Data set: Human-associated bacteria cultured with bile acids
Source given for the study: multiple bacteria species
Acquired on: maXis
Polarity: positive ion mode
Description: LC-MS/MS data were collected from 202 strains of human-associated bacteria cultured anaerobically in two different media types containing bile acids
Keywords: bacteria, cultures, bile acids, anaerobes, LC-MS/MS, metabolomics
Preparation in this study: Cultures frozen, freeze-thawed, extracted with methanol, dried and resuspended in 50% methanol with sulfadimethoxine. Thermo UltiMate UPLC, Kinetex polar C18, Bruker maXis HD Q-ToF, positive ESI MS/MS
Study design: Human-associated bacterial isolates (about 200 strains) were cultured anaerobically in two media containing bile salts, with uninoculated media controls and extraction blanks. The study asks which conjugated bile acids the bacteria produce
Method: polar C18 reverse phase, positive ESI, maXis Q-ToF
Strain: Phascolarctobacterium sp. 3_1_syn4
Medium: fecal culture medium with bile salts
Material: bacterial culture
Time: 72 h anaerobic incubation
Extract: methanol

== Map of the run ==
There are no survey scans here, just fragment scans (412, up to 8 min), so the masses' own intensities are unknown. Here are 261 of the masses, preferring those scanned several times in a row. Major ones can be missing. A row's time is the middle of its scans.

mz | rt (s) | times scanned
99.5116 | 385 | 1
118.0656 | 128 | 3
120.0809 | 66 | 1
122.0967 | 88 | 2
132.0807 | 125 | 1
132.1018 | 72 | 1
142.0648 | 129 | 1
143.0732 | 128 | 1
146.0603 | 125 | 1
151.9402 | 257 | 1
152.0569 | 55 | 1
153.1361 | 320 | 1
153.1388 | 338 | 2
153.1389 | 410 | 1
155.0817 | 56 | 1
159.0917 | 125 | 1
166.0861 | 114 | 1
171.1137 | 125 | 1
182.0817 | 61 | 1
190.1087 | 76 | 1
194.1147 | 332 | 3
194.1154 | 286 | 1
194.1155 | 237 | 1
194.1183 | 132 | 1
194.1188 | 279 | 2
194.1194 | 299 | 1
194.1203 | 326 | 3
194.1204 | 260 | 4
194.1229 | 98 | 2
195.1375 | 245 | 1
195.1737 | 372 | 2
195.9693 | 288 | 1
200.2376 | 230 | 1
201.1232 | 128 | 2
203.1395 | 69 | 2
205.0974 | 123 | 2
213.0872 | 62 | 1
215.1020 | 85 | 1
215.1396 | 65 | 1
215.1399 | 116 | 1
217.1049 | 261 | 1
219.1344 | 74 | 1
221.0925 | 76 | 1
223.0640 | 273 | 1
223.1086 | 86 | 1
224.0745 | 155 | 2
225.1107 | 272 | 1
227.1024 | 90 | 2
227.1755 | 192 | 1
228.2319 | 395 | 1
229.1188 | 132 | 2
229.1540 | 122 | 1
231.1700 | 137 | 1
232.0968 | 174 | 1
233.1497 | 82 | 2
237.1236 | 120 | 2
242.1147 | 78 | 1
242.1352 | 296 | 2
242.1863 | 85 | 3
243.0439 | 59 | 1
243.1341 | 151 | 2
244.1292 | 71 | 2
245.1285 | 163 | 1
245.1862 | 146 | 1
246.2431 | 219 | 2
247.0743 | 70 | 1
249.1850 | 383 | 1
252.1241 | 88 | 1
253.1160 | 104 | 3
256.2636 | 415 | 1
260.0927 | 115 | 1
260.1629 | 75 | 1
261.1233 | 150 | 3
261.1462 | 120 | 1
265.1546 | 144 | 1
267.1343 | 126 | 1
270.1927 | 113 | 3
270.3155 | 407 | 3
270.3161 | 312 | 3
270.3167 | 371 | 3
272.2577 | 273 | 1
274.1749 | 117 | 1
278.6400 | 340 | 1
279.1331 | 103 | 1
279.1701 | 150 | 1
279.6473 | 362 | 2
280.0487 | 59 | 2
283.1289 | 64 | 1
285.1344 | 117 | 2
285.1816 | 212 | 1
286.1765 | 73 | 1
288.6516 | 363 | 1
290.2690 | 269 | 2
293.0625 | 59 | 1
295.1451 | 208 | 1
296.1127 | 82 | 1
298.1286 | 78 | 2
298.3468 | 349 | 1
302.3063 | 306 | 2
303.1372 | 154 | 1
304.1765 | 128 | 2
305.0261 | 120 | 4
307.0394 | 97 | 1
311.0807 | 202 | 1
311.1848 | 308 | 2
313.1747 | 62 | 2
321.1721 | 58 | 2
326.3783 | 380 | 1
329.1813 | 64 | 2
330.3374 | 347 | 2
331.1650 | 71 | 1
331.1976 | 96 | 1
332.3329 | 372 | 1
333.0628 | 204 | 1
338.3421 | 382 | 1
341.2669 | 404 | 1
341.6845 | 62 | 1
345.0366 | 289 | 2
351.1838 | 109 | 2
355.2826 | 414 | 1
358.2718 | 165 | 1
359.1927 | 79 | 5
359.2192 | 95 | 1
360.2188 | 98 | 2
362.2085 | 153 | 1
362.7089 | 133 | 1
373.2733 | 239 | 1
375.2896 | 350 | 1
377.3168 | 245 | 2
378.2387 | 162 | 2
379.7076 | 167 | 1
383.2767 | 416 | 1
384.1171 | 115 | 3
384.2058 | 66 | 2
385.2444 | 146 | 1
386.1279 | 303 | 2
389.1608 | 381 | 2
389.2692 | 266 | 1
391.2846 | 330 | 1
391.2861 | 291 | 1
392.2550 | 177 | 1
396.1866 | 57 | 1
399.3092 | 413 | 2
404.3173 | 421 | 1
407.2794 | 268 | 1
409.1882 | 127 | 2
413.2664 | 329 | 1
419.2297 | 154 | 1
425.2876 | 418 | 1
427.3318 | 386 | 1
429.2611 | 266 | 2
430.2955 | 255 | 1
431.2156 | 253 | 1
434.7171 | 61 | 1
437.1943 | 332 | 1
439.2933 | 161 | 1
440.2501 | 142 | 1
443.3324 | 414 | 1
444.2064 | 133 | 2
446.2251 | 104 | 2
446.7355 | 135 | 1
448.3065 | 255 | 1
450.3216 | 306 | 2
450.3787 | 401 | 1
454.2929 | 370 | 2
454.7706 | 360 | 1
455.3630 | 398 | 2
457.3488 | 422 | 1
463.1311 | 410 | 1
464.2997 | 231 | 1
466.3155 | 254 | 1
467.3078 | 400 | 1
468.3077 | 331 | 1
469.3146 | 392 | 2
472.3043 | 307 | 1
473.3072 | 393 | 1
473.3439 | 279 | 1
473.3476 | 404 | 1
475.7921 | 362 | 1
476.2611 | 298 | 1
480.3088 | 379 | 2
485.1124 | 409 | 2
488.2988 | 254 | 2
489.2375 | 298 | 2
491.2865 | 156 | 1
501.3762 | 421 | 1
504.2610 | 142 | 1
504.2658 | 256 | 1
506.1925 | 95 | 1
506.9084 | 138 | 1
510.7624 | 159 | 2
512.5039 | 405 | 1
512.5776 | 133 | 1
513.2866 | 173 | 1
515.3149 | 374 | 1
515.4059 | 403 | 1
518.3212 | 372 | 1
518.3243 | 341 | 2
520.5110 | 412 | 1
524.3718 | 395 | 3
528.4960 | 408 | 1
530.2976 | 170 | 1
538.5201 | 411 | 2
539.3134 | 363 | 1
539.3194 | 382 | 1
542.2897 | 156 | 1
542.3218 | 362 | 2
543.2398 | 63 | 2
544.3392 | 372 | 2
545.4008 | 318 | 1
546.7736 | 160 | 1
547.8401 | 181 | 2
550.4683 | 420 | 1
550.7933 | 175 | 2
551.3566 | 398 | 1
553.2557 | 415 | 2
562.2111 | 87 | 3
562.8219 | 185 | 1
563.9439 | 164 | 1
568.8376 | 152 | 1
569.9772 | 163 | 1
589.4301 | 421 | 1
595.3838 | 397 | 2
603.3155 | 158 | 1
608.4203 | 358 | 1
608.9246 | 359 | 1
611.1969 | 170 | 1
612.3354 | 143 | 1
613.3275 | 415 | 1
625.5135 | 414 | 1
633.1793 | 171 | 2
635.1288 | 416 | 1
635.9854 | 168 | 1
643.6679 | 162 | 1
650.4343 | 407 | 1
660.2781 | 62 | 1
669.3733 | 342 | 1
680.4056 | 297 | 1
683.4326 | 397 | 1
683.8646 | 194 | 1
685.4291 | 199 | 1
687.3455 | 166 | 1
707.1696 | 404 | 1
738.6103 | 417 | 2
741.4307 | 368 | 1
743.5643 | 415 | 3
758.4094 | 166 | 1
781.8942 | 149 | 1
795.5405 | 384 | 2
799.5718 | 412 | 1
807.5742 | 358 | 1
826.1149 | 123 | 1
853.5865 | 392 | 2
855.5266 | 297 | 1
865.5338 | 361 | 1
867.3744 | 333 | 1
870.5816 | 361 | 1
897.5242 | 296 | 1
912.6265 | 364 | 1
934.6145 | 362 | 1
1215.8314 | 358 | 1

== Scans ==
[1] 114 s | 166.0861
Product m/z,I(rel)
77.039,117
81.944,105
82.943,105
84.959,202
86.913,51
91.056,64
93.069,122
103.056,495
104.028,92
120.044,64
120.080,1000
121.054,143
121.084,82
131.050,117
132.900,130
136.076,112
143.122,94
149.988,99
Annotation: [M+H]+ of C9H11NO2, probably Phenylalanine, NC(Cc1ccccc1)C(=O)O. This scan alone may not settle the call. (p = 0.81).
Peak assignments:
136.076 C8H10NO+
131.050 C9H7O+
120.080 C8H10N+ phenylalanine immonium
120.044 C7H6NO+
93.069 C7H9+ (*Cc1ccccc1)
77.039 C6H5+ phenyl
Structure candidates for C9H11NO2 [M+H]+, most likely first:
Phenylalanine, NC(Cc1ccccc1)C(=O)O (81%)
other (19%)

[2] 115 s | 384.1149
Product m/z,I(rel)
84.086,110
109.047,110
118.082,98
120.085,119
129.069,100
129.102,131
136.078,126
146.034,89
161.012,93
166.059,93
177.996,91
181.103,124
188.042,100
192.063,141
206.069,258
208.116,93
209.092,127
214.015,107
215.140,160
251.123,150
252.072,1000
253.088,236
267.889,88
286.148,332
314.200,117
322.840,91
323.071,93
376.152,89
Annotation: Tentatively S-N6-succinyladenosine, O=C(O)CC(Nc1ncnc2c1ncn2C1OC(CO)C(O)C1O)C(=O)O or a related isomer (C14H17N5O8, [M+H]+). This scan alone may not settle the call. (p = 0.69).
Peak assignments:
209.092 C10H13N2O3+
206.069 C10H10N2O3+•
129.102 C6H13N2O+
Structure candidates for C14H17N5O8 [M+H]+, most likely first:
S-N6-succinyladenosine, O=C(O)CC(Nc1ncnc2c1ncn2C1OC(CO)C(O)C1O)C(=O)O (46%)
O=C(O)CN(CC(=O)O)c1ncnc2c1ncn2C1OC(CO)C(O)C1O (3%)
other (51%)

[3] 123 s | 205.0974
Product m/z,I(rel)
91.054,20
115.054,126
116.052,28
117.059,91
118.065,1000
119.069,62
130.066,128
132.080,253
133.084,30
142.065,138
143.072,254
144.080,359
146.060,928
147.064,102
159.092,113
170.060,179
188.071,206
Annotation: Level 2: Tryptophan | C11H12N2O2 | [M+H]+ | NC(Cc1c[nH]c2ccccc12)C(=O)O.
Peak assignments:
188.071 C11H10NO2+
170.060 C11H8NO+
159.092 C10H11N2+ tryptophan immonium
146.060 C9H8NO+
144.080 C10H10N+
143.072 C10H9N+•
142.065 C10H8N+
132.080 C9H10N+ (*Cc1c[nH]c2ccccc12)
130.066 C9H8N+ indolylmethyl (quinolinium)
118.065 C8H8N+ (*c1c[nH]c2ccccc12)
115.054 C9H7+
91.054 C7H7+

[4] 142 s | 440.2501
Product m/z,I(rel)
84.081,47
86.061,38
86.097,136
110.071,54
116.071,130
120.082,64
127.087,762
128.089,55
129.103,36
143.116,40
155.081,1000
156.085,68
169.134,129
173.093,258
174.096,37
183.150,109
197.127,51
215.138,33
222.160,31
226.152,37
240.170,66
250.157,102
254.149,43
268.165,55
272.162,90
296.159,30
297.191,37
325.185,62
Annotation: Tentatively CC(C)CC(NC(=O)C1CCCN1C(=O)CN)C(=O)NCC(=O)N1CCCC1C(=O)O or a related isomer (C20H33N5O6, [M+H]+). (p = 0.51). Class: Polypeptides.
Peak assignments:
272.162 C12H22N3O4+
268.165 C13H22N3O3+
254.149 C12H20N3O3+
240.170 C12H22N3O2+
183.150 C10H19N2O+
173.093 C7H13N2O3+
169.134 C9H17N2O+
155.081 C7H11N2O2+
127.087 C6H11N2O+
116.071 C5H10NO2+
110.071 C5H8N3+
86.097 C5H12N+
84.081 C5H10N+
Structure candidates for C20H33N5O6 [M+H]+, most likely first:
CC(C)CC(NC(=O)C1CCCN1C(=O)CN)C(=O)NCC(=O)N1CCCC1C(=O)O (39%)
CCC(C)C(NC(=O)C1CCCN1C(=O)CN)C(=O)NCC(=O)N1CCCC1C(=O)O (15%)
other (46%)

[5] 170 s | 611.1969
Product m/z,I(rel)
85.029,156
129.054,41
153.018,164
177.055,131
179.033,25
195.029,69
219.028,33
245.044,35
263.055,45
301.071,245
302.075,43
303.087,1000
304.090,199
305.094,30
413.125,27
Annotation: [M+H]+ of Hesperidin (C28H34O15); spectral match. COc1ccc(C2CC(=O)c3c(O)cc(OC4OC(COC5OC(C)C(O)C(O)C5O)C(O)C(O)C4O)cc3O2)cc1O Could also be Neohesperidin (COc1ccc(C2CC(=O)c3c(O)cc(OC4OC(CO)C(O)C(O)C4OC4OC(C)C(O)C(O)C4O)cc3O2)cc1O). (Flavonoids).
Peak assignments:
413.125 C22H21O8+
303.087 C16H15O6+
301.071 C16H13O6+
263.055 C13H11O6+
245.044 C13H9O5+
219.028 C11H7O5+
195.029 C9H7O5+
179.033 C9H7O4+
177.055 C10H9O3+
153.018 C7H5O4+
129.054 C6H9O3+
85.029 C4H5O2+

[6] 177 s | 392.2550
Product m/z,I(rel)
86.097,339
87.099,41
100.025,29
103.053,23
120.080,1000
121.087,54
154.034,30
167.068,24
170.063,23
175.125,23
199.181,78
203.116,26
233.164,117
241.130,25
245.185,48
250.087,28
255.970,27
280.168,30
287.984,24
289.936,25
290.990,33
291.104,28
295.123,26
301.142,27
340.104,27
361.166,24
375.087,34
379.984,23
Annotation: Tentatively Phe-Leu-Ile, CCC(C)C(NC(=O)C(CC(C)C)NC(=O)C(N)Cc1ccccc1)C(=O)O or a related isomer (C21H33N3O4, [M+H]+). (p = 0.52). Class: Polypeptides.
Peak assignments:
233.164 C14H21N2O+
199.181 C11H23N2O+
121.087 C5H13O3+
120.080 C8H10N+
86.097 C5H12N+

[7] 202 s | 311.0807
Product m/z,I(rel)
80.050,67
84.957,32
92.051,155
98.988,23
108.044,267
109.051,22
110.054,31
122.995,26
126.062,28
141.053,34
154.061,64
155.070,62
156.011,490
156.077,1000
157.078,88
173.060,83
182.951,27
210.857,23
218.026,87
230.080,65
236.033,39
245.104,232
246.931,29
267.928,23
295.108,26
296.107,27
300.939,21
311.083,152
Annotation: [M+H]+ of C12H14N4O4S, probably Sulfadimethoxine, COc1cc(NS(=O)(=O)c2ccc(N)cc2)nc(OC)n1. (p = 0.76). Class: Benzene and substituted derivatives.
Peak assignments:
311.083 C12H15N4O4S+ (precursor)
245.104 C12H13N4O2+
156.077 C6H10N3O2+ (*Nc1cc(OC)nc(OC)n1)
156.011 C6H6NO2S+ (*S(=O)(=O)c1ccc(N)cc1)
155.070 C8H11O3+
154.061 C6H8N3O2+ (*Nc1cc(OC)nc(OC)n1)
108.044 C6H6NO+
92.051 C6H6N+ (*c1ccc(N)cc1)
80.050 C5H6N+
Structure candidates for C12H14N4O4S [M+H]+, most likely first:
Sulfadimethoxine, COc1cc(NS(=O)(=O)c2ccc(N)cc2)nc(OC)n1 (76%)
sulphamoprine, COc1cc(OC)nc(NS(=O)(=O)c2ccc(N)cc2)n1 (9%)
Sulfadoxine, COc1ncnc(NS(=O)(=O)c2ccc(N)cc2)c1OC (5%)
other (10%)

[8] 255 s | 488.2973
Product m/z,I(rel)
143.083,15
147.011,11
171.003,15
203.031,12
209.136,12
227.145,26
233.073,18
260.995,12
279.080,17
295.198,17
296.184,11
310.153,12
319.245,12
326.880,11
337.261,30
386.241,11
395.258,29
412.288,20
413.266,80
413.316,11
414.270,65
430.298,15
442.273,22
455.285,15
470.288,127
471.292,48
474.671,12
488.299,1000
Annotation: Tentatively glycocholic acid, CC(CCC(=O)NCC(=O)O)C1CCC2C3C(O)CC4CC(O)CCC4(C)C3CC(O)C12C or a related isomer (C26H43NO6, [M+Na]+). (p = 0.58).
Peak assignments:
488.299 C26H43NNaO6+ (precursor)
470.288 C26H41NNaO5+
430.298 C26H40NO4+
413.266 C24H38NaO4+
337.261 C20H35NO3+•
296.184 C14H27NNaO4+
227.145 C16H19O+
203.031 C9H8NaO4+

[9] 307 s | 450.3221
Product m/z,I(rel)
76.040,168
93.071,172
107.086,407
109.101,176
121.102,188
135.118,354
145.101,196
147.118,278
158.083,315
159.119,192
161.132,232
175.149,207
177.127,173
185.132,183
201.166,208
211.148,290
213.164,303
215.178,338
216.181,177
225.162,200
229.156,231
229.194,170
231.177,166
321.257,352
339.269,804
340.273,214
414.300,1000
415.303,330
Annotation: Putatively glycodeoxycholic acid (C26H43NO5, [M+H]+): C12CCC3C(CC(O)C4(C)C(C(C)CCC(=O)NCC(=O)O)CCC34)C1(C)CCC(O)C2. Belongs to Steroids and steroid derivatives.
Peak assignments:
414.300 C26H40NO3+
339.269 C24H35O+
321.257 C24H33+
215.178 C16H23+
213.164 C16H21+
211.148 C16H19+
185.132 C14H17+
177.127 C12H17O+
175.149 C13H19+
161.132 C12H17+
147.118 C11H15+
145.101 C11H13+
135.118 C10H15+
121.102 C9H13+
109.101 C8H13+
107.086 C8H11+

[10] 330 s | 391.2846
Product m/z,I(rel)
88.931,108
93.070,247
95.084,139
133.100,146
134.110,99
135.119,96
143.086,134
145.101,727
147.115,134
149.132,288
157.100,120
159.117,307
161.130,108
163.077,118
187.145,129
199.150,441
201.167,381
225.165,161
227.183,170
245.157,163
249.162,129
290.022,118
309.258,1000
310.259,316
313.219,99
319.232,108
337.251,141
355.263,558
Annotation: Tentatively 12-Ketolithocholic acid, CC(CCC(=O)O)C1CCC2C3CCC4CC(O)CCC4(C)C3CC(=O)C12C or a related isomer (C24H38O4, [M+H]+). (p = 0.56). Class: Steroids and steroid derivatives.
Peak assignments:
355.263 C24H35O2+
337.251 C24H33O+
309.258 C23H33+
159.117 C12H15+
149.132 C11H17+
145.101 C11H13+
143.086 C11H11+
93.070 C7H9+
Structure candidates for C24H38O4 [M+H]+, most likely first:
12-Ketolithocholic acid, CC(CCC(=O)O)C1CCC2C3CCC4CC(O)CCC4(C)C3CC(=O)C12C (26%)
3beta-Hydroxy-11-oxo-5beta-cholan-24-oic Acid, CC(CCC(=O)O)C1CCC2C3CCC4CC(O)CCC4(C)C3C(=O)CC12C (5%)
3a,7k-chenodeoxy-cholic-acid, CC(CCC(=O)O)C1CCC2C3C(=O)CC4CC(O)CCC4(C)C3CCC12C (4%)
CC(CCC(=O)O)C1CCC2C3CC(=O)C4CC(O)CCC4(C)C3CCC12C (4%)
other (61%)

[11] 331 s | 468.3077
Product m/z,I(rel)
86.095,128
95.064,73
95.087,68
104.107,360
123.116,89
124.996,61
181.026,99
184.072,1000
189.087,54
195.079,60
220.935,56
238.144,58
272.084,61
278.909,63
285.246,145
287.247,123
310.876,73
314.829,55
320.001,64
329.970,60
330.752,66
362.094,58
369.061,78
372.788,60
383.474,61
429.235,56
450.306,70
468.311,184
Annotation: Fragments are those of a lysophosphatidylcholine. Mass fits LPC 14:0, C22H46NO7P, as [M+H]+.
Peak assignments:
468.311 C22H47NO7P+ (precursor)
285.246 C20H31N+•
238.144 C13H20NO3+
181.026 C5H10O5P+
123.116 C9H15+
104.107 C5H14NO+

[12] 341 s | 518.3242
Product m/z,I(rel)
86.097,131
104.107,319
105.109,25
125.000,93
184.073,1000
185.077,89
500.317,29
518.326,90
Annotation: Level 3: LPC 18:3 | C26H48NO7P | [M+H]+.
Peak assignments:
518.326 C26H49NO7P+ (precursor)
184.073 C5H15NO4P+
125.000 C2H6O4P+
104.107 C5H14NO+
86.097 C5H12N+

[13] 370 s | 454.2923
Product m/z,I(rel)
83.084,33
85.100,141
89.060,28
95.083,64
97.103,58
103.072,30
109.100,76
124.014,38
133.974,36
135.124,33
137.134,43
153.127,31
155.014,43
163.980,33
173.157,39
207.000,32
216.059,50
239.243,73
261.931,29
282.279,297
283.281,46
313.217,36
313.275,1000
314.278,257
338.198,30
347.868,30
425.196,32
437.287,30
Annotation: LPE 16:0, C21H44NO7P, [M+H]+; lysophosphatidylethanolamine by its class-specific fragments.
Peak assignments:
313.275 C19H37O3+
282.279 C18H36NO+

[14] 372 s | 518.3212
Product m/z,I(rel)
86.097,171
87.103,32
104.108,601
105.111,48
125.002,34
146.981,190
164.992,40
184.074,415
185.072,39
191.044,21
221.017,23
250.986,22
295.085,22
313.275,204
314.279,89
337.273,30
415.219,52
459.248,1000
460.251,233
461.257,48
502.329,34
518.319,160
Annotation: Level 3: C24H50NO7P | [M+Na]+ | LPC 16:0 or isomer. Class: lysophosphatidylcholine.
Peak assignments:
518.319 C24H50NNaO7P+ (precursor)
459.248 C21H41NaO7P+
313.275 C19H37O3+
146.981 C2H5NaO4P+
104.108 C5H14NO+
86.097 C5H12N+

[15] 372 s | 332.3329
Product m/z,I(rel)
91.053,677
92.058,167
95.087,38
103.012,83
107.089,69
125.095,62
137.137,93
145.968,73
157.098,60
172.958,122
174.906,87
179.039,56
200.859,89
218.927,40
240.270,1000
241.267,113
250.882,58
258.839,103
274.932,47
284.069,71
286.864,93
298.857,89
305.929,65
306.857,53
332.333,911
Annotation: [M]+ of C23H42N; probably Benzyl-dimethyl-tetradecylammonium, CCCCCCCCCCCCCC[N+](C)(C)Cc1ccccc1 or a near isomer. This scan alone may not settle the call. (p = 0.83).
Peak assignments:
332.333 C23H42N+ (precursor)
240.270 C16H34N+
91.053 C7H7+
Structure candidates for C23H42N [M]+, most likely first:
Benzyl-dimethyl-tetradecylammonium, CCCCCCCCCCCCCC[N+](C)(C)Cc1ccccc1 (35%)
benzyl-dodecyl-methyl-propylazanium, CCCCCCCCCCCC[N+](C)(CCC)Cc1ccccc1 (3%)
other (62%)

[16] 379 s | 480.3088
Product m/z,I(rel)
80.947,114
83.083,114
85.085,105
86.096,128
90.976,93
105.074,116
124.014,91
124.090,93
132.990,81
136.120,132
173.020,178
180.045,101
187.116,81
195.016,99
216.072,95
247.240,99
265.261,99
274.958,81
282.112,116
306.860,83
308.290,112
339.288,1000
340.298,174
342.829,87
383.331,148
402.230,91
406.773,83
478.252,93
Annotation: Lipid: LPE 18:1 (C23H46NO7P, [M+H]+).
Peak assignments:
339.288 C21H39O3+
282.112 C10H21NO6P+

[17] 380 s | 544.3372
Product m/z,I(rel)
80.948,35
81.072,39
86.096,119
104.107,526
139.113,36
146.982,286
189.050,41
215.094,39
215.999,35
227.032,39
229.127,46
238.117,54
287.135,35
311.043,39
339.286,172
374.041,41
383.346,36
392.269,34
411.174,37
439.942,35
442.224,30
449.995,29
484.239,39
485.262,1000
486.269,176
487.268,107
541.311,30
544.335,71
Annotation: Level 3: C26H52NO7P | [M+Na]+ | LPC 18:1 or isomer. Belongs to lysophosphatidylcholine.
Peak assignments:
544.335 C26H52NNaO7P+ (precursor)
485.262 C23H43NaO7P+
339.286 C19H40NaO3+
146.982 C2H5NaO4P+
104.107 C5H14NO+
86.096 C5H12N+

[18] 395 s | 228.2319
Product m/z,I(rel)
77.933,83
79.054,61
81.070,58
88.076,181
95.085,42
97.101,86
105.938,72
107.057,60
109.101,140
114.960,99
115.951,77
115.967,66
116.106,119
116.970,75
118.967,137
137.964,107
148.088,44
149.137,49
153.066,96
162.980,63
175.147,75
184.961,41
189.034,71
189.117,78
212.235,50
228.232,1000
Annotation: Tentatively Tetradecanamide, CCCCCCCCCCCCCC(N)=O or a related isomer (C14H29NO, [M+H]+).

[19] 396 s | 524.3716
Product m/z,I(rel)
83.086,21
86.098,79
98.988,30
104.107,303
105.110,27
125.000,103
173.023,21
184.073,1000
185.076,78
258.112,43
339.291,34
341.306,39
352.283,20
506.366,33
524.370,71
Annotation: Lipid: LPC 18:0 (C26H54NO7P, [M+H]+).
Peak assignments:
524.370 C26H55NO7P+ (precursor)
184.073 C5H15NO4P+
125.000 C2H6O4P+
104.107 C5H14NO+

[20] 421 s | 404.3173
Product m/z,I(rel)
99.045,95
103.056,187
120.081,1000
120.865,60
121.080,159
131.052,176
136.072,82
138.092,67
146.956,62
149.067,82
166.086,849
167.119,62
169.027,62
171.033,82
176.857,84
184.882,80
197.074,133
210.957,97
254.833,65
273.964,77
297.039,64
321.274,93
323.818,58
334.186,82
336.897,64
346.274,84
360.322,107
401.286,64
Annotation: Tentatively Phe-C16:0, CCCCCCCCCCCCCCCC(=O)NC(Cc1ccccc1)C(=O)O or a related isomer (C25H41NO3, [M+H]+). (p = 0.64).
Peak assignments:
346.274 C22H36NO2+
166.086 C9H12NO2+
138.092 C8H12NO+
120.081 C8H10N+
99.045 C5H7O2+
Structure candidates for C25H41NO3 [M+H]+, most likely first:
Phe-C16:0, CCCCCCCCCCCCCCCC(=O)NC(Cc1ccccc1)C(=O)O (38%)
other (62%)

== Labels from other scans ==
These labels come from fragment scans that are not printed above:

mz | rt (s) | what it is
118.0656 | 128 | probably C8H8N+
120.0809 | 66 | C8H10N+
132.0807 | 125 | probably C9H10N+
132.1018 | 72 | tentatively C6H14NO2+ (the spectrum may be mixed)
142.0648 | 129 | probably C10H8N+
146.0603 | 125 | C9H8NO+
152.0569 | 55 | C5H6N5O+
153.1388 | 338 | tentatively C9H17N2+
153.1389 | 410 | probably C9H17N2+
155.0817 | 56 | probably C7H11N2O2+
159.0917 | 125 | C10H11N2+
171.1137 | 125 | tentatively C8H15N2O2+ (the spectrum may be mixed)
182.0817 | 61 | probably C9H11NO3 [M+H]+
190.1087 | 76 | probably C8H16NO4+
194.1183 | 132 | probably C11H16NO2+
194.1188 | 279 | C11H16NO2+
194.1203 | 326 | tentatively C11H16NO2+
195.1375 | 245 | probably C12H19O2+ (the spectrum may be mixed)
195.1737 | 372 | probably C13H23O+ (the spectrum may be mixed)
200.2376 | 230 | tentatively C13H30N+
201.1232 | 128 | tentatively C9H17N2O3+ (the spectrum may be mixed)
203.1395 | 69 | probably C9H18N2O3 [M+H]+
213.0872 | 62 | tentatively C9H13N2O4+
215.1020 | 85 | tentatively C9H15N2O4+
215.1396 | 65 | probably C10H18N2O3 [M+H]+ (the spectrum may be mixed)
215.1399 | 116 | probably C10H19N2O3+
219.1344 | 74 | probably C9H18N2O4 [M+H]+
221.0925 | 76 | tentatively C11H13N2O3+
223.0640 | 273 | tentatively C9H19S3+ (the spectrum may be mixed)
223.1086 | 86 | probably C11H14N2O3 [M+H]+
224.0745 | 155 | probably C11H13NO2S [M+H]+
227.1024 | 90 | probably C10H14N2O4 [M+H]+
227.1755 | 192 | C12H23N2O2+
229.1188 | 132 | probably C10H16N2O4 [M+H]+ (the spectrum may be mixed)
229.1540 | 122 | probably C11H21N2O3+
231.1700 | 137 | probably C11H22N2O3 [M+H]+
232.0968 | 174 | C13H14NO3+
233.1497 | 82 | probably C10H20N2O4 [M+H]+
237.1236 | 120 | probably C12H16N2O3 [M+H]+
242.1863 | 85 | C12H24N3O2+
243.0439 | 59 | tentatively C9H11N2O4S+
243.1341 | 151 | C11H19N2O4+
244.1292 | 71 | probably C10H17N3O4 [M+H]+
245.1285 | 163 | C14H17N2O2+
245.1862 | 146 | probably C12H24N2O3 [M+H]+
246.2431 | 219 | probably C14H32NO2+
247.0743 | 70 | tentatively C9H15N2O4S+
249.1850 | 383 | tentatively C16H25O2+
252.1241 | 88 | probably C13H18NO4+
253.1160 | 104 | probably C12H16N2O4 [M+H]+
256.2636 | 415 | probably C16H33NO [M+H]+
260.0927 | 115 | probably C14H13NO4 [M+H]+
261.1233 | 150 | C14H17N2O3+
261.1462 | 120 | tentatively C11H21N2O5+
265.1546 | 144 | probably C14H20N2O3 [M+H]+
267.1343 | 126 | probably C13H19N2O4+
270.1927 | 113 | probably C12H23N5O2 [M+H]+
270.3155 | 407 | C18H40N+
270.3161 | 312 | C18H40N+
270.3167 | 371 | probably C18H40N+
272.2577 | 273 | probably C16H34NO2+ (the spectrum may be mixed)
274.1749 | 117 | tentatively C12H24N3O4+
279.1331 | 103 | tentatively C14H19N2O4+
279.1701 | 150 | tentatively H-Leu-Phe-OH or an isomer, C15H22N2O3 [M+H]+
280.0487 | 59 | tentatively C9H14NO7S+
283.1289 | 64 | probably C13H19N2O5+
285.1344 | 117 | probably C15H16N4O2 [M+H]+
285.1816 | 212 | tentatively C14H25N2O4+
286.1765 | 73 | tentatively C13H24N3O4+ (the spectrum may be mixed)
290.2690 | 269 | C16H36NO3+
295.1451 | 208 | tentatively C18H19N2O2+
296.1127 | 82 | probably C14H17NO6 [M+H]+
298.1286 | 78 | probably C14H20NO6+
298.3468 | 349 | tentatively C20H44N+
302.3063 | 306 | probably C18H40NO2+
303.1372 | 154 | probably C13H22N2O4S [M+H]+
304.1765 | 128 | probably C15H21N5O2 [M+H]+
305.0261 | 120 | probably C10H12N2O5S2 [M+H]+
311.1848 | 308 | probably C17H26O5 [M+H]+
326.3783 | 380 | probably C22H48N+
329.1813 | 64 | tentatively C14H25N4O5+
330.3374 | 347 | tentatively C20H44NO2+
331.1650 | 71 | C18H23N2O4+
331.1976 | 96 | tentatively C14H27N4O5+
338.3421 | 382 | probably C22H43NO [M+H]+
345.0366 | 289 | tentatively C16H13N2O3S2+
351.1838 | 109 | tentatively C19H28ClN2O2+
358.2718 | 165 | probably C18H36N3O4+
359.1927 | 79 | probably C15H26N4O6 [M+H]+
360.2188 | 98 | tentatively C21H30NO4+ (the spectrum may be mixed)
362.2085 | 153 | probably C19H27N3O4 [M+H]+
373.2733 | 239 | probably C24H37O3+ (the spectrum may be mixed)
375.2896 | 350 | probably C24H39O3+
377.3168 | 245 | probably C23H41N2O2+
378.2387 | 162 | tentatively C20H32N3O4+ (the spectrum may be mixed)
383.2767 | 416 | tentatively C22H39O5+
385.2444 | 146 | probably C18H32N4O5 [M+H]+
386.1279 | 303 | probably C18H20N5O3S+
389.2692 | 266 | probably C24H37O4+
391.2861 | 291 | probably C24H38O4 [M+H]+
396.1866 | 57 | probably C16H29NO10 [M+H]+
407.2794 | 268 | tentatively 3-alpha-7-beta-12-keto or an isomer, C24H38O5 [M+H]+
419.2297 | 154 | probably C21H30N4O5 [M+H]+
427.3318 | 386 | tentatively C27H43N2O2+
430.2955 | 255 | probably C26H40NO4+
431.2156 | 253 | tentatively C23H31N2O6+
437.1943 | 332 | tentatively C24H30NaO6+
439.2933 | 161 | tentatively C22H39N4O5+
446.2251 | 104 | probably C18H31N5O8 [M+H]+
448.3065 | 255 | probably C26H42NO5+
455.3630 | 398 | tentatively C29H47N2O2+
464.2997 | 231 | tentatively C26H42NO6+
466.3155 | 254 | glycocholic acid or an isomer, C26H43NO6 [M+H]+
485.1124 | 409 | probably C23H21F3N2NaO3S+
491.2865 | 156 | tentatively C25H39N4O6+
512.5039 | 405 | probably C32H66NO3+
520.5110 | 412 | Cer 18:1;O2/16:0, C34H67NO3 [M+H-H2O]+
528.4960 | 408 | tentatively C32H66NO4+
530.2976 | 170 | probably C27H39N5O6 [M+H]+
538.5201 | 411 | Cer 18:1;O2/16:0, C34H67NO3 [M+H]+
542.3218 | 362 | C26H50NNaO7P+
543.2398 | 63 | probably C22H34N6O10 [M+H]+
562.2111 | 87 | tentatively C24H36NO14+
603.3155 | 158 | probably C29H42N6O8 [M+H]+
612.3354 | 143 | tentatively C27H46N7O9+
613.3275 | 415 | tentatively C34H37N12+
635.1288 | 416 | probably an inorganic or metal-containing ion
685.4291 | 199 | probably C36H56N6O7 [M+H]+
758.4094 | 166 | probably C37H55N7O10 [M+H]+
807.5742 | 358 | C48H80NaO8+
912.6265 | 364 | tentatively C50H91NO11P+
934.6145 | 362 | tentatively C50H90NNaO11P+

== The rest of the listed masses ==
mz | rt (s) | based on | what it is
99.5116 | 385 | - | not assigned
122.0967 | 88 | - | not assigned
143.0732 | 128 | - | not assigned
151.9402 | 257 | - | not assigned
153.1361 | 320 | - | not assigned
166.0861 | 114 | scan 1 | likely Phenylalanine, C9H11NO2 [M+H]+
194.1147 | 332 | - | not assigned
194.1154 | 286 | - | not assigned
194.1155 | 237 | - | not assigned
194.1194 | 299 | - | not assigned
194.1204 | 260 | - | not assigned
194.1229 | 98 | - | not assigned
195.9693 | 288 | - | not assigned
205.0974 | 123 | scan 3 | putatively Tryptophan, C11H12N2O2 [M+H]+
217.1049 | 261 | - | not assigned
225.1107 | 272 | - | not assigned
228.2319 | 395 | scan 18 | tentatively Tetradecanamide or an isomer, C14H29NO [M+H]+, usually a lab contaminant
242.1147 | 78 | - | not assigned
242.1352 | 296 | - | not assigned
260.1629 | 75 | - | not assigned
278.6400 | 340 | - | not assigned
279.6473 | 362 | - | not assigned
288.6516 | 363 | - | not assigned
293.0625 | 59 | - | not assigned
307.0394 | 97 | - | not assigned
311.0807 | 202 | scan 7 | likely Sulfadimethoxine, C12H14N4O4S [M+H]+, often an added standard
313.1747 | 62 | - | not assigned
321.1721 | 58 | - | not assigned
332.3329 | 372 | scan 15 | likely Benzyl-dimethyl-tetradecylammonium or an isomer, C23H42N [M]+, usually a lab contaminant
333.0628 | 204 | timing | probably [M+Na]+ of the molecule that gives 311.0807 (likely Sulfadimethoxine), often an added standard
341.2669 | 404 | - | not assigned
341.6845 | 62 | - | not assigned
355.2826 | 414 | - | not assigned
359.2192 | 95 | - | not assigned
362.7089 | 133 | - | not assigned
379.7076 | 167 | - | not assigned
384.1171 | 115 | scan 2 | tentatively S-N6-succinyladenosine or an isomer, C14H17N5O8 [M+H]+
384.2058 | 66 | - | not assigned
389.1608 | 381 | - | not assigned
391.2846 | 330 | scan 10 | tentatively 12-Ketolithocholic acid or an isomer, C24H38O4 [M+H]+
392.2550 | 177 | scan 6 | tentatively Phe-Leu-Ile or an isomer, C21H33N3O4 [M+H]+
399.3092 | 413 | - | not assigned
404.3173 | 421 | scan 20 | tentatively Phe-C16:0 or an isomer, C25H41NO3 [M+H]+
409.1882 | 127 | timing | probably [2M+H]+ of the molecule that gives 205.0974 (putatively Tryptophan)
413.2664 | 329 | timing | probably [M+Na]+ of the molecule that gives 391.2846 (tentatively 12-Ketolithocholic acid or an isomer)
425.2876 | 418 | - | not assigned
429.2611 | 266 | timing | probably [M+Na]+ of the molecule that gives 407.2794 (tentatively 3-alpha-7-beta-12-keto or an isomer)
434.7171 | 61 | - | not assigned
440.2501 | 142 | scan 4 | tentatively CC(C)CC(NC(=O)C1CCCN1C(=O)CN)C(=O)NCC(=O)N1CCCC1C(=O)O or an isomer, C20H33N5O6 [M+H]+
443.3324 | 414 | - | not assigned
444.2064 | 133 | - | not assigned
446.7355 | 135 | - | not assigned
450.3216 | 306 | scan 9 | putatively glycodeoxycholic acid, C26H43NO5 [M+H]+
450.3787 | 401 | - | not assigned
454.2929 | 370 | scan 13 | LPE 16:0, C21H44NO7P [M+H]+
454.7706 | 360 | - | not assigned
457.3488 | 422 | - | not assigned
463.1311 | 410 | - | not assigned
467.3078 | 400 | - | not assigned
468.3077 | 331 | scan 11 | LPC 14:0, C22H46NO7P [M+H]+
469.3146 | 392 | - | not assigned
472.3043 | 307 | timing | probably [M+Na]+ of the molecule that gives 450.3216 (putatively glycodeoxycholic acid)
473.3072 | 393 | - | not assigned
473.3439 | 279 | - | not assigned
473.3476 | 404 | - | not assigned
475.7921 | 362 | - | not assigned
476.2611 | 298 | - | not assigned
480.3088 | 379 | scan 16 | LPE 18:1, C23H46NO7P [M+H]+
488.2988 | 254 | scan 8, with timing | probably [M+Na]+ of the molecule that gives 466.3155 (glycocholic acid or an isomer)
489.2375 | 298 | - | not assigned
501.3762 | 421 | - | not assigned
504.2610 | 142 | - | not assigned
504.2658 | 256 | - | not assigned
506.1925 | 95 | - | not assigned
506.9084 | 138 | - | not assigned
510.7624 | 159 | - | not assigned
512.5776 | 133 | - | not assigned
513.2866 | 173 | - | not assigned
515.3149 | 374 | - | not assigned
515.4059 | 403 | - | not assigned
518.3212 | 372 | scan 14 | tentatively LPC 16:0 or an isomer, C24H50NO7P [M+Na]+
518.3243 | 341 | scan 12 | LPC 18:3, C26H48NO7P [M+H]+
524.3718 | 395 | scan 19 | LPC 18:0, C26H54NO7P [M+H]+
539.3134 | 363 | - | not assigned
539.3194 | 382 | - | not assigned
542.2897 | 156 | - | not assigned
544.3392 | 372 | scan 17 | tentatively LPC 18:1 or an isomer, C26H52NO7P [M+Na]+
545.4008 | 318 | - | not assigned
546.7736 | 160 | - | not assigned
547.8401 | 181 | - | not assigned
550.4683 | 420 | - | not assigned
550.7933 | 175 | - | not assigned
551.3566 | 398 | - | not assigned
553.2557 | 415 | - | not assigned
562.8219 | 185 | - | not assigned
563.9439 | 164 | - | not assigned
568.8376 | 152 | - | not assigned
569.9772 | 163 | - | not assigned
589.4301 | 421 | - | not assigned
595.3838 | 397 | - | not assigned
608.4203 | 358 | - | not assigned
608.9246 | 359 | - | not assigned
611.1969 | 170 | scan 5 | putatively Hesperidin or an isomer, C28H34O15 [M+H]+
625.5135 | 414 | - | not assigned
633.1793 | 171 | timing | probably [M+Na]+ of the molecule that gives 611.1969 (putatively Hesperidin or an isomer)
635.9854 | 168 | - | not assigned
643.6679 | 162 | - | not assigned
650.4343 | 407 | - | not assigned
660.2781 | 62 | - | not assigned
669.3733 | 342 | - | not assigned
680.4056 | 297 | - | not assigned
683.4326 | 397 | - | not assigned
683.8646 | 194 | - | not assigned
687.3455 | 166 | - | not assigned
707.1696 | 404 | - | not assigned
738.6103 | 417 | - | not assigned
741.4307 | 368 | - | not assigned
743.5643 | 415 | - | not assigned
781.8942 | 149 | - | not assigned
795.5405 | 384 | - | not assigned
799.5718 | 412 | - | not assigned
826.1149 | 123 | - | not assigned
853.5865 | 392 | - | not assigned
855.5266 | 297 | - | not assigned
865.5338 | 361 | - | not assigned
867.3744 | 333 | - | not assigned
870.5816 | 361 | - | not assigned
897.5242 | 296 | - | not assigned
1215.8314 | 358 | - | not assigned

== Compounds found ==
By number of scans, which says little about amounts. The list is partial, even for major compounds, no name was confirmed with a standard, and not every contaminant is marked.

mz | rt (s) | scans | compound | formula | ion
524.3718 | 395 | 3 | LPC 18:0 | C26H54NO7P | [M+H]+
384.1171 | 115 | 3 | tentatively S-N6-succinyladenosine or an isomer | C14H17N5O8 | [M+H]+
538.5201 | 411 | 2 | Cer 18:1;O2/16:0 | C34H67NO3 | [M+H]+
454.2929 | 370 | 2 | LPE 16:0 | C21H44NO7P | [M+H]+
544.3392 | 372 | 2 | tentatively LPC 18:1 or an isomer | C26H52NO7P | [M+Na]+
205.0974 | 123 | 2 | putatively Tryptophan | C11H12N2O2 | [M+H]+
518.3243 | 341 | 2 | LPC 18:3 | C26H48NO7P | [M+H]+
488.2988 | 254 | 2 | glycocholic acid or an isomer | C26H43NO6 | probably [M+Na]+
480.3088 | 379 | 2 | LPE 18:1 | C23H46NO7P | [M+H]+
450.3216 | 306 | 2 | putatively glycodeoxycholic acid | C26H43NO5 | [M+H]+
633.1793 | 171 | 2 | putatively Hesperidin or an isomer | C28H34O15 | probably [M+Na]+
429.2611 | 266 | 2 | tentatively 3-alpha-7-beta-12-keto or an isomer | C24H38O5 | probably [M+Na]+
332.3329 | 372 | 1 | likely Benzyl-dimethyl-tetradecylammonium or an isomer, usually a lab contaminant | C23H42N | [M]+
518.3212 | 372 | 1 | tentatively LPC 16:0 or an isomer | C24H50NO7P | [M+Na]+
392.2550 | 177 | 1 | tentatively Phe-Leu-Ile or an isomer | C21H33N3O4 | [M+H]+
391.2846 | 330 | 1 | tentatively 12-Ketolithocholic acid or an isomer | C24H38O4 | [M+H]+
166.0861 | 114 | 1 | likely Phenylalanine | C9H11NO2 | [M+H]+
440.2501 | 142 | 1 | tentatively CC(C)CC(NC(=O)C1CCCN1C(=O)CN)C(=O)NCC(=O)N1CCCC1C(=O)O or an isomer | C20H33N5O6 | [M+H]+
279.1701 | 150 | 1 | tentatively H-Leu-Phe-OH or an isomer | C15H22N2O3 | [M+H]+
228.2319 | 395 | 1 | tentatively Tetradecanamide or an isomer, usually a lab contaminant | C14H29NO | [M+H]+
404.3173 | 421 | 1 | tentatively Phe-C16:0 or an isomer | C25H41NO3 | [M+H]+
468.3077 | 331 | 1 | LPC 14:0 | C22H46NO7P | [M+H]+
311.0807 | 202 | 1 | likely Sulfadimethoxine, often an added standard | C12H14N4O4S | [M+H]+